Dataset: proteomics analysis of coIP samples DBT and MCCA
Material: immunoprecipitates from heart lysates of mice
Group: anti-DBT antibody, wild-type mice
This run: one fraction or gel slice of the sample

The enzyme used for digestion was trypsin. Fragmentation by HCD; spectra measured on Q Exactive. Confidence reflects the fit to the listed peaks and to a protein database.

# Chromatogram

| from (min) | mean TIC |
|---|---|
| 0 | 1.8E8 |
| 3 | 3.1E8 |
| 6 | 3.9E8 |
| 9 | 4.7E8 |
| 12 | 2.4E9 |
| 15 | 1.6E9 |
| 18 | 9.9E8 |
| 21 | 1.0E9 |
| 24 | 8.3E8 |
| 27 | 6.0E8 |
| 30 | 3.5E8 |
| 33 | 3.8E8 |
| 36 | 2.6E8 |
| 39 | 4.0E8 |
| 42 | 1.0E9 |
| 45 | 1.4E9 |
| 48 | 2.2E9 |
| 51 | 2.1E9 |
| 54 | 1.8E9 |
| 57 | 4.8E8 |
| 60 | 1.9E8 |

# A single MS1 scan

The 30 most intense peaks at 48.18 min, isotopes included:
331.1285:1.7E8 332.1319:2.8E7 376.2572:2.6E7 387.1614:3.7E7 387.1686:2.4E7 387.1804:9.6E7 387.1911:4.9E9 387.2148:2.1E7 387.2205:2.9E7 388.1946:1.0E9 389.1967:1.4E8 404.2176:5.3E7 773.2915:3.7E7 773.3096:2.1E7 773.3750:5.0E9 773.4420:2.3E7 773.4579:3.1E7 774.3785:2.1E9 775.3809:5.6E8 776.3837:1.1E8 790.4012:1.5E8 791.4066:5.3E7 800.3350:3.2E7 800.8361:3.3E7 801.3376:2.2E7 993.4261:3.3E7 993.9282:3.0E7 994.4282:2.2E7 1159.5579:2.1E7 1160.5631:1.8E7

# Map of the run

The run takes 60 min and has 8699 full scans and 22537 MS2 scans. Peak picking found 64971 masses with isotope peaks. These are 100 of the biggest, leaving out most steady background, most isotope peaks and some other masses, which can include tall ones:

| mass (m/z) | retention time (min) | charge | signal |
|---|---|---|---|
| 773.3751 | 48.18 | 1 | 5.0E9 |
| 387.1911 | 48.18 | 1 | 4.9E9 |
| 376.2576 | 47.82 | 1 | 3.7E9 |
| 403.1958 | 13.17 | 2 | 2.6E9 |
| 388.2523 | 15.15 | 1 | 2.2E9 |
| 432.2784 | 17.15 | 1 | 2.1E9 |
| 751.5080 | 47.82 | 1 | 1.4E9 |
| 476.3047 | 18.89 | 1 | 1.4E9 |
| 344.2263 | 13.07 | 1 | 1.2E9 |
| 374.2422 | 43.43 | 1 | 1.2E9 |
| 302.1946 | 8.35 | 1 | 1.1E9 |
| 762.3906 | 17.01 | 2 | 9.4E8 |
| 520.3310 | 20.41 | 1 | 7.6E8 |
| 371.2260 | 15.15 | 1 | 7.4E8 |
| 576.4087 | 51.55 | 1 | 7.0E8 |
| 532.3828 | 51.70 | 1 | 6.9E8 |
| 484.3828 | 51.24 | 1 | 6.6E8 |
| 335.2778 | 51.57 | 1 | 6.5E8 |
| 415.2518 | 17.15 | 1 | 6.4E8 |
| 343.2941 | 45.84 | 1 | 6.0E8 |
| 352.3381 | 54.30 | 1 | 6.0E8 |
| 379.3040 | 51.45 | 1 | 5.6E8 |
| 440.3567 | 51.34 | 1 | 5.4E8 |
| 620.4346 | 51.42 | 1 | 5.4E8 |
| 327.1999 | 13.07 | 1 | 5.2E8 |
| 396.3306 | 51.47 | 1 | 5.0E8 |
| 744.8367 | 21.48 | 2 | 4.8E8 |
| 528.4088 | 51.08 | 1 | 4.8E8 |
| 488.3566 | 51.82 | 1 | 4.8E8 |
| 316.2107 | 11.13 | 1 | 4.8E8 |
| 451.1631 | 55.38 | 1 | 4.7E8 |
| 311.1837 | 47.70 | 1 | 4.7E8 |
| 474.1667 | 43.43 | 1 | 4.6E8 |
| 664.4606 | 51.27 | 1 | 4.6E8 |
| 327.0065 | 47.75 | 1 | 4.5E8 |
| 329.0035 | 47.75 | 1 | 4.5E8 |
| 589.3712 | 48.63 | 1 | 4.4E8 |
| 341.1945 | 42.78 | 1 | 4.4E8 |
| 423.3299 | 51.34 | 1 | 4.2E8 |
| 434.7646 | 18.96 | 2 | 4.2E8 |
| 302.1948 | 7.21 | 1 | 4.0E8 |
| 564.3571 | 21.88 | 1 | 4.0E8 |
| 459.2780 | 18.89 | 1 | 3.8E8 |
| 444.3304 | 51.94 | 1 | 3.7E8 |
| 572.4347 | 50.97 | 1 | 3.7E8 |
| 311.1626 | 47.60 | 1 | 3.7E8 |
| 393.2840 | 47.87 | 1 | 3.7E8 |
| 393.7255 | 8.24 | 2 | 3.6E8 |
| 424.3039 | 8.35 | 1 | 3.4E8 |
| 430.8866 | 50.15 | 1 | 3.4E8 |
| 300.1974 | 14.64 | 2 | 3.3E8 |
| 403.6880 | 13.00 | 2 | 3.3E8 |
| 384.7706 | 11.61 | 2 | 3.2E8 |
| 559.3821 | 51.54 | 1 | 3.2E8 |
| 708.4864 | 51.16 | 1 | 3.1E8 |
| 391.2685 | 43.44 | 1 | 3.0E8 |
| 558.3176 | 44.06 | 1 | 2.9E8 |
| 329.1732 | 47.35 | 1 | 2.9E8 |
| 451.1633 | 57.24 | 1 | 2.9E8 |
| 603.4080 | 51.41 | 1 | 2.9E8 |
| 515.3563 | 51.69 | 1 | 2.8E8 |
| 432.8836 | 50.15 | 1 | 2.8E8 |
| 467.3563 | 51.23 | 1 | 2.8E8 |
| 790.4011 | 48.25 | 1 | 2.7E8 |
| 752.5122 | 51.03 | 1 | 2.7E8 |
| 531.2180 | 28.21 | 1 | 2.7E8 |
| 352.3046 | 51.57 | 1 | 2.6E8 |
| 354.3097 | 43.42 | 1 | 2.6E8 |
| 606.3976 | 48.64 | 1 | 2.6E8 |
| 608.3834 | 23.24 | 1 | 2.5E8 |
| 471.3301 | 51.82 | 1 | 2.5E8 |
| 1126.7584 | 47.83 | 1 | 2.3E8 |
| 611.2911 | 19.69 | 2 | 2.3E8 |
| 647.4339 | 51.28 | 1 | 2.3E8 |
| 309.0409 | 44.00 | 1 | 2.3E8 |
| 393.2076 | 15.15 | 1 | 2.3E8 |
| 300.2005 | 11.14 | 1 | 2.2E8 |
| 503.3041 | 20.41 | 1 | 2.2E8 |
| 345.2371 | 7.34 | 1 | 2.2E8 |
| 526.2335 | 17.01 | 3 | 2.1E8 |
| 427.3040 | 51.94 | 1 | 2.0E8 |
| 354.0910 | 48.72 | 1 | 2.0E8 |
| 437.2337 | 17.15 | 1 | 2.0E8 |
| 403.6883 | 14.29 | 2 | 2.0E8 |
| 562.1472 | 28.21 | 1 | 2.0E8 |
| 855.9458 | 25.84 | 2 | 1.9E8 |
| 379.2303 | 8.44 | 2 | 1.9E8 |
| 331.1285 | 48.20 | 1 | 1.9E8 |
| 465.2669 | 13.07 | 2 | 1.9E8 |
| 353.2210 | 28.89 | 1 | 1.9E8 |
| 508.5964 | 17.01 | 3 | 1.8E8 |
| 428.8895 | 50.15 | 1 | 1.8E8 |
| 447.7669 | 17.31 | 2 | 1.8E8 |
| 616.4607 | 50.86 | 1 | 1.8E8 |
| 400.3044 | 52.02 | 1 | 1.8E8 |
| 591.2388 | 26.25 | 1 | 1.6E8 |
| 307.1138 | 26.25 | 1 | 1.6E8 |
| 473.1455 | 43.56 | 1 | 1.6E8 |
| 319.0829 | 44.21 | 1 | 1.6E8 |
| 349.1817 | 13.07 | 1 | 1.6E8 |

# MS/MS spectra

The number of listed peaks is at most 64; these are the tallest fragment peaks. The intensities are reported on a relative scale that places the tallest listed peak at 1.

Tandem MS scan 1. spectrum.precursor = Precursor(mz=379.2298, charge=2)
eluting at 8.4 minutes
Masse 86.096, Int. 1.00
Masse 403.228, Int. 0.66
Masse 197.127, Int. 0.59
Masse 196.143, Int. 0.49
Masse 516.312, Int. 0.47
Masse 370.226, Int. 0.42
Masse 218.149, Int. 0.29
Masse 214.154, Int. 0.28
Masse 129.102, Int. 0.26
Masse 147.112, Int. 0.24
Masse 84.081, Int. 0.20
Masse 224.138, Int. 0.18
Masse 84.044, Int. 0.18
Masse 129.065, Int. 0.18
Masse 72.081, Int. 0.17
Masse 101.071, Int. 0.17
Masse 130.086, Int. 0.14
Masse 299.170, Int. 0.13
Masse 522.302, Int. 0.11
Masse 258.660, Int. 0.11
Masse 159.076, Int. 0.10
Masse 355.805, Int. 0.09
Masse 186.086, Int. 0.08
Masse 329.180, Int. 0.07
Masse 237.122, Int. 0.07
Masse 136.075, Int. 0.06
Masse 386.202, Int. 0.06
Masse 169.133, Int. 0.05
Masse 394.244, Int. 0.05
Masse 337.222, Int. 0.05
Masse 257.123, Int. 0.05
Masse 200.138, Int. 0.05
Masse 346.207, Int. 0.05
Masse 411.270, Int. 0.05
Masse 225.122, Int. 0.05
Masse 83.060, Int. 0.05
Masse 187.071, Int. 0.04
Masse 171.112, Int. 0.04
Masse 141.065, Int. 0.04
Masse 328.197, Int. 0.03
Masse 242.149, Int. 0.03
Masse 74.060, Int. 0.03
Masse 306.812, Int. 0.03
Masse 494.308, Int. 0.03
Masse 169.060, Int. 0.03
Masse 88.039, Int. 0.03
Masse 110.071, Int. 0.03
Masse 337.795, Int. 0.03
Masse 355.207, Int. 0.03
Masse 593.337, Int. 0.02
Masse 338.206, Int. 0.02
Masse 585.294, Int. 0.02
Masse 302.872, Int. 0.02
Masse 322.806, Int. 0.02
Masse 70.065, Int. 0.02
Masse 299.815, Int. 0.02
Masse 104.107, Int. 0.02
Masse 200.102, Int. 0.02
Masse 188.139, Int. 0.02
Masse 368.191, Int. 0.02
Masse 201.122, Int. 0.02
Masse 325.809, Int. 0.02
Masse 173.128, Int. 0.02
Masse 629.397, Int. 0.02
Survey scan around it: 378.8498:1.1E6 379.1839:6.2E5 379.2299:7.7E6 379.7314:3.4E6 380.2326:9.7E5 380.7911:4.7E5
Peptide matches: {"QILGQAK": "very high"}
Source protein: Cytochrome c oxidase subunit NDUFA4 (Ndufa4, Q62425)
Peaks accounted for: 147.112 -> y1, 218.149 -> y2, 346.207 -> y3, 403.228 -> y4, 516.312 -> y5, 258.660 -> y5^2, 629.397 -> y6, 242.149 -> b2, 129.102 -> y1-H2O, 130.086 -> y1-NH3, 200.138 -> y2-H2O, 201.122 -> y2-NH3, 328.197 -> y3-H2O, 329.180 -> y3-NH3, 386.202 -> y4-NH3, 224.138 -> b2-H2O, 225.122 -> b2-NH3, 337.222 -> b3-H2O, 338.206 -> b3-NH3, 394.244 -> b4-H2O, 522.302 -> b5-H2O, 593.337 -> b6-H2O, 101.071 -> a1, 214.154 -> a2, 370.226 -> precursor-H2O^2, 171.112 -> int LG, 186.086 -> int GQ, 200.102 -> int QA, 257.123 -> int GQA, 299.170 -> int LGQ, 84.044 -> immonium Q-NH3, 84.081 -> immonium K-NH3, 86.096 -> immonium L/I

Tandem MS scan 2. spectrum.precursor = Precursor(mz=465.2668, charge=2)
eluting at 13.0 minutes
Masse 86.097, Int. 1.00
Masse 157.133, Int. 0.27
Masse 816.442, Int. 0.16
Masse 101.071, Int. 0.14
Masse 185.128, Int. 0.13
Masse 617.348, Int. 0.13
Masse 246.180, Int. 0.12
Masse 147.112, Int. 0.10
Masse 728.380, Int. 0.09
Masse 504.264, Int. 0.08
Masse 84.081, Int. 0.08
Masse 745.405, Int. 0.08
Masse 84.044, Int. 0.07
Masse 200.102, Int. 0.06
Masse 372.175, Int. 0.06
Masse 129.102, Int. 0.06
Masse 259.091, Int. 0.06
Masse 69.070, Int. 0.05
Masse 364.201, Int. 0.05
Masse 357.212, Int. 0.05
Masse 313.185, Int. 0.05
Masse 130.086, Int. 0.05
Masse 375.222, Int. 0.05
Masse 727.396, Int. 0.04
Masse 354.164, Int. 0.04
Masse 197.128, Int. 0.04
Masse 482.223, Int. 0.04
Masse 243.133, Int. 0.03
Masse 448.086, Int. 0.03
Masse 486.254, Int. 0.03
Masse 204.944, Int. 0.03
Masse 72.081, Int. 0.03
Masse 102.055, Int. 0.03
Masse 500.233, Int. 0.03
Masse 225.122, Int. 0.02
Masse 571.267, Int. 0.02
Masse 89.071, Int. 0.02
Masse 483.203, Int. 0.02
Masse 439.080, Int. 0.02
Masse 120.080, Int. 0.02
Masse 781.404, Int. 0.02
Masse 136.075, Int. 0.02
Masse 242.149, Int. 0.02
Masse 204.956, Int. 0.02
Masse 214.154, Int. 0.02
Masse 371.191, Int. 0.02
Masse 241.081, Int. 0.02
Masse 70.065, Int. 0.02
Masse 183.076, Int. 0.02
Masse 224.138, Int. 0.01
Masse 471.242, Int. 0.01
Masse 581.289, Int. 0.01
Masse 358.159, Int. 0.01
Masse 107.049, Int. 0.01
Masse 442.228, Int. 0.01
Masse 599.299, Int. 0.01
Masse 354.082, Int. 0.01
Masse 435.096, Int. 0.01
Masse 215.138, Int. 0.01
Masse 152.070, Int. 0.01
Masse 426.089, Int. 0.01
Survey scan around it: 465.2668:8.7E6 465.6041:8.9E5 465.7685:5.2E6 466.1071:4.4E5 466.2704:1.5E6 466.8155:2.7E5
Peptide matches: {"IAQLEEVK": "very high"}
Source protein: ATP synthase peripheral stalk subunit b, mitochondrial (Atp5pb, Q9CQQ7)
Peaks accounted for: 147.112 -> y1, 246.180 -> y2, 375.222 -> y3, 504.264 -> y4, 617.348 -> y5, 745.405 -> y6, 816.442 -> y7, 185.128 -> b2, 313.185 -> b3, 129.102 -> y1-H2O, 130.086 -> y1-NH3, 357.212 -> y3-H2O, 486.254 -> y4-H2O, 727.396 -> y6-H2O, 728.380 -> y6-NH3, 364.201 -> y6-H2O^2, 157.133 -> a2, 200.102 -> int AQ, 214.154 -> int QL-CO, 215.138 -> int LE-CO, 225.122 -> int LE-H2O, 241.081 -> int EE-H2O, 242.149 -> int QL, 243.133 -> int LE, 259.091 -> int EE, 354.164 -> int LEE-H2O, 358.159 -> int EEV, 371.191 -> int QLE, 372.175 -> int LEE, 442.228 -> int AQLE, 471.242 -> int LEEV, 500.233 -> int QLEE, 72.081 -> immonium V, 84.044 -> immonium E-H2O, 84.081 -> immonium K-NH3, 86.097 -> immonium L/I, 101.071 -> immonium Q, 102.055 -> immonium E

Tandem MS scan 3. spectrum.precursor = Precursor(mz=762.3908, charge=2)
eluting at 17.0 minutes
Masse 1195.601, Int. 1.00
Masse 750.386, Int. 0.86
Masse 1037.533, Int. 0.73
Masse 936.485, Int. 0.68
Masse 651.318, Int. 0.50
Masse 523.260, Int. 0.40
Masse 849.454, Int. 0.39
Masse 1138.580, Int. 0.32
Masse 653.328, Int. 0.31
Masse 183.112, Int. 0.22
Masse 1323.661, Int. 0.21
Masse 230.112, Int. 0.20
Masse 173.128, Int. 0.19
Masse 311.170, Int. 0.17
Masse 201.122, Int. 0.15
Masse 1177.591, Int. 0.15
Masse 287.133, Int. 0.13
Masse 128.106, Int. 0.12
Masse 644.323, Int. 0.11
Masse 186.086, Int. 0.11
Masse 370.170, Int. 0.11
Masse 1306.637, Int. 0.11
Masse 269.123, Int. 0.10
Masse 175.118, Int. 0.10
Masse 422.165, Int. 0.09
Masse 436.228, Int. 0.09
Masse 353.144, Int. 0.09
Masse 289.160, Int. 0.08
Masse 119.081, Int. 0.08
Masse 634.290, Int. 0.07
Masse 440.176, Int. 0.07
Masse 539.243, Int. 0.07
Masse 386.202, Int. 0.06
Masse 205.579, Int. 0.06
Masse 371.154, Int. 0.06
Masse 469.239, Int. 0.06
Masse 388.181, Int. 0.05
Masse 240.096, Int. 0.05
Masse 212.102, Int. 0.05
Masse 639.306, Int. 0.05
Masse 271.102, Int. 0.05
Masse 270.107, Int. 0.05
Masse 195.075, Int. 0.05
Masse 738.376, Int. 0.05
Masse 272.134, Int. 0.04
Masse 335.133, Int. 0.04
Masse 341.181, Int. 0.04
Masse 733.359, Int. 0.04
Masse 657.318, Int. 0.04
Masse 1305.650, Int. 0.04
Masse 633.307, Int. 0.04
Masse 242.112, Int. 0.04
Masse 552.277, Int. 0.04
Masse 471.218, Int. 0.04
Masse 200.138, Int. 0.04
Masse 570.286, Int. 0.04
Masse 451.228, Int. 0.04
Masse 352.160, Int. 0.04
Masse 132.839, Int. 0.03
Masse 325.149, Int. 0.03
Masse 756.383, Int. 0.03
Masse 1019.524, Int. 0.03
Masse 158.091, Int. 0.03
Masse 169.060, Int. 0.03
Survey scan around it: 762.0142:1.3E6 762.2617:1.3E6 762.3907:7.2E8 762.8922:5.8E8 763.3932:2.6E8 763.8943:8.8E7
Peptide matches: {"VTQGTTSVVQSFNR": "very high"}
Peaks accounted for: 175.118 -> y1, 289.160 -> y2, 436.228 -> y3, 523.260 -> y4, 651.318 -> y5, 750.386 -> y6, 849.454 -> y7, 936.485 -> y8, 1037.533 -> y9, 1138.580 -> y10, 1195.601 -> y11, 1323.661 -> y12, 201.122 -> b2, 386.202 -> b4, 158.091 -> y1-NH3, 272.134 -> y2-NH3, 633.307 -> y5-H2O, 634.290 -> y5-NH3, 733.359 -> y6-NH3, 1019.524 -> y9-H2O, 1177.591 -> y11-H2O, 1305.650 -> y12-H2O, 1306.637 -> y12-NH3, 653.328 -> y12-H2O^2, 183.112 -> b2-H2O, 311.170 -> b3-H2O, 469.239 -> b5-H2O, 570.286 -> b6-H2O, 657.318 -> b7-H2O, 756.383 -> b8-H2O, 173.128 -> a2, 186.086 -> int QG, 212.102 -> int TQ-H2O, 230.112 -> int TQ, 269.123 -> int TQG-H2O, 287.133 -> int TQG, 388.181 -> int TQGT

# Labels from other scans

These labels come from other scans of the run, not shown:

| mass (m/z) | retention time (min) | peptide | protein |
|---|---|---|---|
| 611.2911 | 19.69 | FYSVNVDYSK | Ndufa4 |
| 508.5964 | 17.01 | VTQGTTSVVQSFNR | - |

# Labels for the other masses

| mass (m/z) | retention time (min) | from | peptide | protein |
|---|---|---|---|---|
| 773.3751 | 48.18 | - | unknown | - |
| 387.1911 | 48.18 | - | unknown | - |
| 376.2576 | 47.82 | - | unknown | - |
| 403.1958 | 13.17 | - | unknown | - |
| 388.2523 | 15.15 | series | probably a PEG-type polymer or detergent, in a series 44.026 Da apart in neutral mass | - |
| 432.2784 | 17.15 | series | probably a PEG-type polymer or detergent, in a series 44.026 Da apart in neutral mass | - |
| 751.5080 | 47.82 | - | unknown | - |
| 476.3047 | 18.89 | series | probably a PEG-type polymer or detergent, in a series 44.026 Da apart in neutral mass | - |
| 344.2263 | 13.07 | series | probably a PEG-type polymer or detergent, in a series 44.026 Da apart in neutral mass | - |
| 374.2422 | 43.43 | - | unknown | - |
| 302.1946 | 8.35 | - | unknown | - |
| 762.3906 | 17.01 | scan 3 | VTQGTTSVVQSFNR | - |
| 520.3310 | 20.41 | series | probably a PEG-type polymer or detergent, in a series 44.026 Da apart in neutral mass | - |
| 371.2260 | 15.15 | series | probably a PEG-type polymer or detergent, in a series 44.026 Da apart in neutral mass | - |
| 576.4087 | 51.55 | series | probably a PEG-type polymer or detergent, in a series 44.026 Da apart in neutral mass | - |
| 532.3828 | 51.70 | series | probably a PEG-type polymer or detergent, in a series 44.026 Da apart in neutral mass | - |
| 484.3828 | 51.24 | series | probably a PEG-type polymer or detergent, in a series 44.026 Da apart in neutral mass | - |
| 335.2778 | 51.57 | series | probably a PEG-type polymer or detergent, in a series 44.026 Da apart in neutral mass | - |
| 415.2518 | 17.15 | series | probably a PEG-type polymer or detergent, in a series 44.026 Da apart in neutral mass | - |
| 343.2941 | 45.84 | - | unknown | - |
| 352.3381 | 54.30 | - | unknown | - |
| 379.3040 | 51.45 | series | probably a PEG-type polymer or detergent, in a series 44.026 Da apart in neutral mass | - |
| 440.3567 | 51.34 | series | probably a PEG-type polymer or detergent, in a series 44.026 Da apart in neutral mass | - |
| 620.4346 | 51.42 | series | probably a PEG-type polymer or detergent, in a series 44.026 Da apart in neutral mass | - |
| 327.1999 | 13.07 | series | probably a PEG-type polymer or detergent, in a series 44.026 Da apart in neutral mass | - |
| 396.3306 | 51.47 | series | probably a PEG-type polymer or detergent, in a series 44.026 Da apart in neutral mass | - |
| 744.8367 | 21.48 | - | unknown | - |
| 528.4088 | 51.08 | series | probably a PEG-type polymer or detergent, in a series 44.026 Da apart in neutral mass | - |
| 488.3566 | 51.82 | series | probably a PEG-type polymer or detergent, in a series 44.026 Da apart in neutral mass | - |
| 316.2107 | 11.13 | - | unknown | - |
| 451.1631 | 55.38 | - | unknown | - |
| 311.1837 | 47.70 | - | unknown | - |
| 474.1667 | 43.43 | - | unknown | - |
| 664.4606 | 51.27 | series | probably a PEG-type polymer or detergent, in a series 44.026 Da apart in neutral mass | - |
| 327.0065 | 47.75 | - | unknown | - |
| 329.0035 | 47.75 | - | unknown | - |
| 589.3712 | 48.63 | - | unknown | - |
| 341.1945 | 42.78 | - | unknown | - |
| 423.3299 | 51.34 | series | probably a PEG-type polymer or detergent, in a series 44.026 Da apart in neutral mass | - |
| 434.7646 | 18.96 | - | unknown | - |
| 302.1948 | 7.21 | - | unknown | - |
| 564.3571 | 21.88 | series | probably a PEG-type polymer or detergent, in a series 44.026 Da apart in neutral mass | - |
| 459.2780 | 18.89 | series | probably a PEG-type polymer or detergent, in a series 44.026 Da apart in neutral mass | - |
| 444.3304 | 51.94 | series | probably a PEG-type polymer or detergent, in a series 44.026 Da apart in neutral mass | - |
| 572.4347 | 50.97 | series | probably a PEG-type polymer or detergent, in a series 44.026 Da apart in neutral mass | - |
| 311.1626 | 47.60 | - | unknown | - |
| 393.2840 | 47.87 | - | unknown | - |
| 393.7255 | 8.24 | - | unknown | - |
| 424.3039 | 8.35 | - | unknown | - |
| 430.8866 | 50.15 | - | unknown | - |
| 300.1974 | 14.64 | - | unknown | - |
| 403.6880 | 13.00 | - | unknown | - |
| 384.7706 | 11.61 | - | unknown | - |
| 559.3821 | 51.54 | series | probably a PEG-type polymer or detergent, in a series 44.026 Da apart in neutral mass | - |
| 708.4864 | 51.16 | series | probably a PEG-type polymer or detergent, in a series 44.026 Da apart in neutral mass | - |
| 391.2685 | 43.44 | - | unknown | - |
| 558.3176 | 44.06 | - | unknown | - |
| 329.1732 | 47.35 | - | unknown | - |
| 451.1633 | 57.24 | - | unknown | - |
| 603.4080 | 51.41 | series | probably a PEG-type polymer or detergent, in a series 44.026 Da apart in neutral mass | - |
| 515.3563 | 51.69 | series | probably a PEG-type polymer or detergent, in a series 44.026 Da apart in neutral mass | - |
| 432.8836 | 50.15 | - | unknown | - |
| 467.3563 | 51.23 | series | probably a PEG-type polymer or detergent, in a series 44.026 Da apart in neutral mass | - |
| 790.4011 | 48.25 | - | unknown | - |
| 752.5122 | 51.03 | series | probably a PEG-type polymer or detergent, in a series 44.026 Da apart in neutral mass | - |
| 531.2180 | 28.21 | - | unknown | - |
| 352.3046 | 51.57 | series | probably a PEG-type polymer or detergent, in a series 44.026 Da apart in neutral mass | - |
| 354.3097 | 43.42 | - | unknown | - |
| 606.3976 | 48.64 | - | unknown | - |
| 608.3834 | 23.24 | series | probably a PEG-type polymer or detergent, in a series 44.026 Da apart in neutral mass | - |
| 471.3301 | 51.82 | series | probably a PEG-type polymer or detergent, in a series 44.026 Da apart in neutral mass | - |
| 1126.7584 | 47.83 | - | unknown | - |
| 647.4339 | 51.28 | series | probably a PEG-type polymer or detergent, in a series 44.026 Da apart in neutral mass | - |
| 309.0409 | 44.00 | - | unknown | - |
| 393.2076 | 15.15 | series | probably a PEG-type polymer or detergent, in a series 44.026 Da apart in neutral mass | - |
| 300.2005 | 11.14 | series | probably a PEG-type polymer or detergent, in a series 44.026 Da apart in neutral mass | - |
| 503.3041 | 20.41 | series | probably a PEG-type polymer or detergent, in a series 44.026 Da apart in neutral mass | - |
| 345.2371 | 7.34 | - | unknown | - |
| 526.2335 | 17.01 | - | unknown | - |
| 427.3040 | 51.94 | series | probably a PEG-type polymer or detergent, in a series 44.026 Da apart in neutral mass | - |
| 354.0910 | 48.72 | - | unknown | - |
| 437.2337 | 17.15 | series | probably a PEG-type polymer or detergent, in a series 44.026 Da apart in neutral mass | - |
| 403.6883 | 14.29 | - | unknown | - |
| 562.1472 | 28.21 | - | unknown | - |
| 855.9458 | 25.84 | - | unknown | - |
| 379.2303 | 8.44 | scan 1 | QILGQAK | Ndufa4 |
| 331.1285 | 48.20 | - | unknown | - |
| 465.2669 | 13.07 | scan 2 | IAQLEEVK | Atp5pb |
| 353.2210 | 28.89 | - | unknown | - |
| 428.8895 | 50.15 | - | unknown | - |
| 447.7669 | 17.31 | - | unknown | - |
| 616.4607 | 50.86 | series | probably a PEG-type polymer or detergent, in a series 44.026 Da apart in neutral mass | - |
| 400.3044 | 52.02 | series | probably a PEG-type polymer or detergent, in a series 44.026 Da apart in neutral mass | - |
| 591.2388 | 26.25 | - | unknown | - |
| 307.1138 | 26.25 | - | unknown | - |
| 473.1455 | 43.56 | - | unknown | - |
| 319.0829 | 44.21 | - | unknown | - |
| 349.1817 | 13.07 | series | probably a PEG-type polymer or detergent, in a series 44.026 Da apart in neutral mass | - |

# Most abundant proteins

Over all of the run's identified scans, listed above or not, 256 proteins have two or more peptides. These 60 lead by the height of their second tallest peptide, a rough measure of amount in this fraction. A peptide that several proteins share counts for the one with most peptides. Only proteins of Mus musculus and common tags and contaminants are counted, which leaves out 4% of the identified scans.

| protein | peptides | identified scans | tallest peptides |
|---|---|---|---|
| Cytochrome c oxidase subunit NDUFA4 (Ndufa4, Q62425) | 11 | 65 | 2.3E8 1.9E8 8.5E7 |
| Albumin (ALB, P02769, Bos taurus), a common contaminant | 43 | 110 | 9.7E7 8.0E7 7.2E7 |
| Myoglobin (Mb, P04247) | 13 | 37 | 9.8E7 6.8E7 2.0E7 |
| Trypsin (P00761, Sus scrofa), a common contaminant | 5 | 76 | 5.1E9 6.6E7 8.6E6 |
| Keratin, type II cytoskeletal 1 (KRT1, P04264, Homo sapiens), a common contaminant | 38 | 95 | 6.5E7 6.4E7 4.8E7 |
| Keratin, type I cytoskeletal 10 (KRT10, P13645, Homo sapiens), a common contaminant | 34 | 83 | 1.1E8 5.4E7 4.9E7 |
| Alpha-crystallin B chain (Cryab, P23927) | 13 | 43 | 5.8E7 5.4E7 3.8E7 |
| ATP synthase peripheral stalk subunit OSCP, mitochondrial (Atp5po, Q9DB20) | 14 | 56 | 4.6E7 4.5E7 2.9E7 |
| Cytochrome b-c1 complex subunit 8 (Uqcrq, Q9CQ69) | 5 | 16 | 4.0E7 3.7E7 1.0E7 |
| ATP synthase peripheral stalk subunit b, mitochondrial (Atp5pb, Q9CQQ7) | 17 | 49 | 1.9E8 3.1E7 2.7E7 |
| Hemoglobin subunit beta-1 (Hbb-b1, P02088) | 14 | 38 | 3.4E7 2.8E7 2.3E7 |
| Immunoglobulin G-binding protein G (spg, P06654, Streptococcus sp.), a common contaminant | 7 | 37 | 6.6E7 2.7E7 9.6E6 |
| Hemoglobin subunit alpha (Hba, P01942) | 7 | 18 | 3.2E7 2.5E7 7.2E6 |
| Mitochondrial pyruvate carrier 1 (Mpc1, P63030) | 4 | 6 | 3.2E7 2.4E7 3.0E6 |
| Keratin, type II cytoskeletal 2 epidermal (KRT2, P35908, Homo sapiens), a common contaminant | 25 | 35 | 2.6E7 2.3E7 2.2E7 |
| ADP/ATP translocase 1 (Slc25a4, P48962) | 18 | 28 | 2.5E7 2.2E7 1.4E7 |
| Cysteine and glycine-rich protein 3 (Csrp3, P50462) | 8 | 26 | 2.4E7 2.0E7 1.4E7 |
| Small ribosomal subunit protein bS16m (Mrps16, Q9CPX7) | 6 | 8 | 2.1E7 1.9E7 3.1E6 |
| Ras-related protein Rab-1A (Rab1a, P62821) | 11 | 18 | 1.6E7 1.6E7 9.9E6 |
| Keratin, type I cytoskeletal 9 (KRT9, P35527, Homo sapiens), a common contaminant | 20 | 41 | 2.0E7 1.4E7 1.3E7 |
| Lipoamide acyltransferase component of branched-chain alpha-keto acid dehydrogenase complex, mitochondrial (Dbt, P53395) | 18 | 27 | 2.4E7 1.4E7 5.5E6 |
| Small ribosomal subunit protein mS26 (Mrps26, Q80ZS3) | 7 | 15 | 1.5E7 1.4E7 8.6E6 |
| Thioredoxin-dependent peroxide reductase, mitochondrial (Prdx3, P20108) | 7 | 13 | 1.9E7 1.4E7 7.0E6 |
| Fatty acid-binding protein, heart (Fabp3, P11404) | 7 | 9 | 1.3E7 1.2E7 4.6E6 |
| Histone H3.3 (H3-3a, P84244) (or a close relative) | 4 | 5 | 2.3E7 1.2E7 1.0E7 |
| Histone H2A type 1-B (H2ac4, C0HKE1) (or a close relative) | 3 | 5 | 2.4E7 1.2E7 2.0E6 |
| Peroxiredoxin-1 (Prdx1, P35700) | 10 | 14 | 2.0E7 1.1E7 1.1E7 |
| Small ribosomal subunit protein bS6m (Mrps6, P58064) | 7 | 11 | 1.1E7 1.1E7 9.5E6 |
| ATP synthase peripheral stalk subunit d, mitochondrial (Atp5pd, Q9DCX2) | 10 | 21 | 9.9E6 9.8E6 6.1E6 |
| Small ribosomal subunit protein mS25 (Mrps25, Q9D125) | 11 | 13 | 9.9E6 9.2E6 6.7E6 |
| Adenylate kinase isoenzyme 1 (Ak1, Q9R0Y5) | 10 | 20 | 2.0E7 8.9E6 6.9E6 |
| ATP synthase F(0) complex subunit f, mitochondrial (Atp5mf, P56135) | 4 | 7 | 1.0E7 8.9E6 3.1E6 |
| Cytochrome c oxidase subunit 2 (Mtco2, P00405) | 5 | 8 | 1.8E7 8.8E6 6.3E6 |
| Cytochrome b-c1 complex subunit Rieske, mitochondrial (Uqcrfs1, Q9CR68) | 11 | 14 | 1.3E7 8.1E6 7.1E6 |
| Large ribosomal subunit protein eL33 (Rpl35a, O55142) | 2 | 2 | 8.1E6 8.0E6 |
| Histone H4 (H4c1, P62806) | 5 | 11 | 8.6E6 7.7E6 7.7E6 |
| Mitochondrial fission process protein 1 (Mtfp1, Q9CRB8) | 6 | 9 | 1.0E7 7.4E6 4.9E6 |
| Mitochondrial pyruvate carrier 2 (Mpc2, Q9D023) | 6 | 19 | 1.4E7 7.3E6 4.5E6 |
| ATP synthase F(0) complex subunit e, mitochondrial (Atp5me, Q06185) | 6 | 12 | 7.3E6 7.3E6 5.9E6 |
| Titin (Ttn, A2ASS6) | 3 | 3 | 1.3E7 7.0E6 3.2E5 |
| Myosin regulatory light chain 2, ventricular/cardiac muscle isoform (Myl2, P51667) | 8 | 13 | 7.2E6 6.9E6 2.3E6 |
| Large ribosomal subunit protein uL24 (Rpl26, P61255) | 9 | 14 | 7.0E6 6.8E6 4.0E6 |
| Histone H2B type 1-C/E/G (H2bc4, Q6ZWY9) (or a close relative) | 5 | 9 | 1.7E7 6.7E6 2.6E6 |
| Peroxiredoxin-2 (Prdx2, Q61171) | 5 | 8 | 6.5E6 6.4E6 5.5E6 |
| ADP-ribosylation factor 1 (Arf1, P84078) (or a close relative) | 8 | 15 | 1.0E7 6.1E6 5.7E6 |
| Myosin light polypeptide 6 (Myl6, Q60605) | 6 | 6 | 9.1E6 5.6E6 1.6E6 |
| Small ribosomal subunit protein uS4 (Rps9, Q6ZWN5) | 10 | 11 | 7.3E6 5.4E6 4.6E6 |
| Small ribosomal subunit protein eS7 (Rps7, P62082) | 8 | 10 | 7.0E6 5.1E6 1.2E6 |
| Small ribosomal subunit protein mS23 (Mrps23, Q8VE22) | 6 | 6 | 7.4E6 5.1E6 4.1E6 |
| Cytochrome c oxidase subunit 5B, mitochondrial (Cox5b, P19536) | 3 | 6 | 5.0E6 5.0E6 7.1E5 |
| Ras-related protein Rab-2A (Rab2a, P53994) | 10 | 16 | 5.1E6 4.9E6 3.8E6 |
| Ras-related protein Rab-10 (Rab10, P61027) | 5 | 7 | 7.5E6 4.8E6 3.0E6 |
| Large ribosomal subunit protein uL5 (Rpl11, Q9CXW4) | 6 | 8 | 5.9E6 4.7E6 2.8E6 |
| Beta-casein (CSN2, P02666, Bos taurus), a common contaminant | 5 | 6 | 5.7E6 4.7E6 1.2E6 |
| Small ribosomal subunit protein uS8 (Rps15a, P62245) | 4 | 5 | 9.4E6 4.6E6 3.0E6 |
| Small ribosomal subunit protein uS9 (Rps16, P14131) | 4 | 4 | 7.5E6 4.5E6 2.5E6 |
| ATP synthase F(1) complex subunit delta, mitochondrial (Atp5f1d, Q9D3D9) | 2 | 2 | 1.2E7 4.5E6 |
| Coenzyme Q-binding protein COQ10 homolog B, mitochondrial (Coq10a, E9Q3H6) | 8 | 14 | 5.1E6 4.4E6 4.3E6 |
| ATP synthase F(0) complex subunit g, mitochondrial (Atp5mg, Q9CPQ8) | 5 | 18 | 1.4E7 4.2E6 4.1E6 |
| Keratin, type II cytoskeletal 5 (KRT5, P13647, Homo sapiens), a common contaminant | 18 | 19 | 4.7E6 4.0E6 3.4E6 |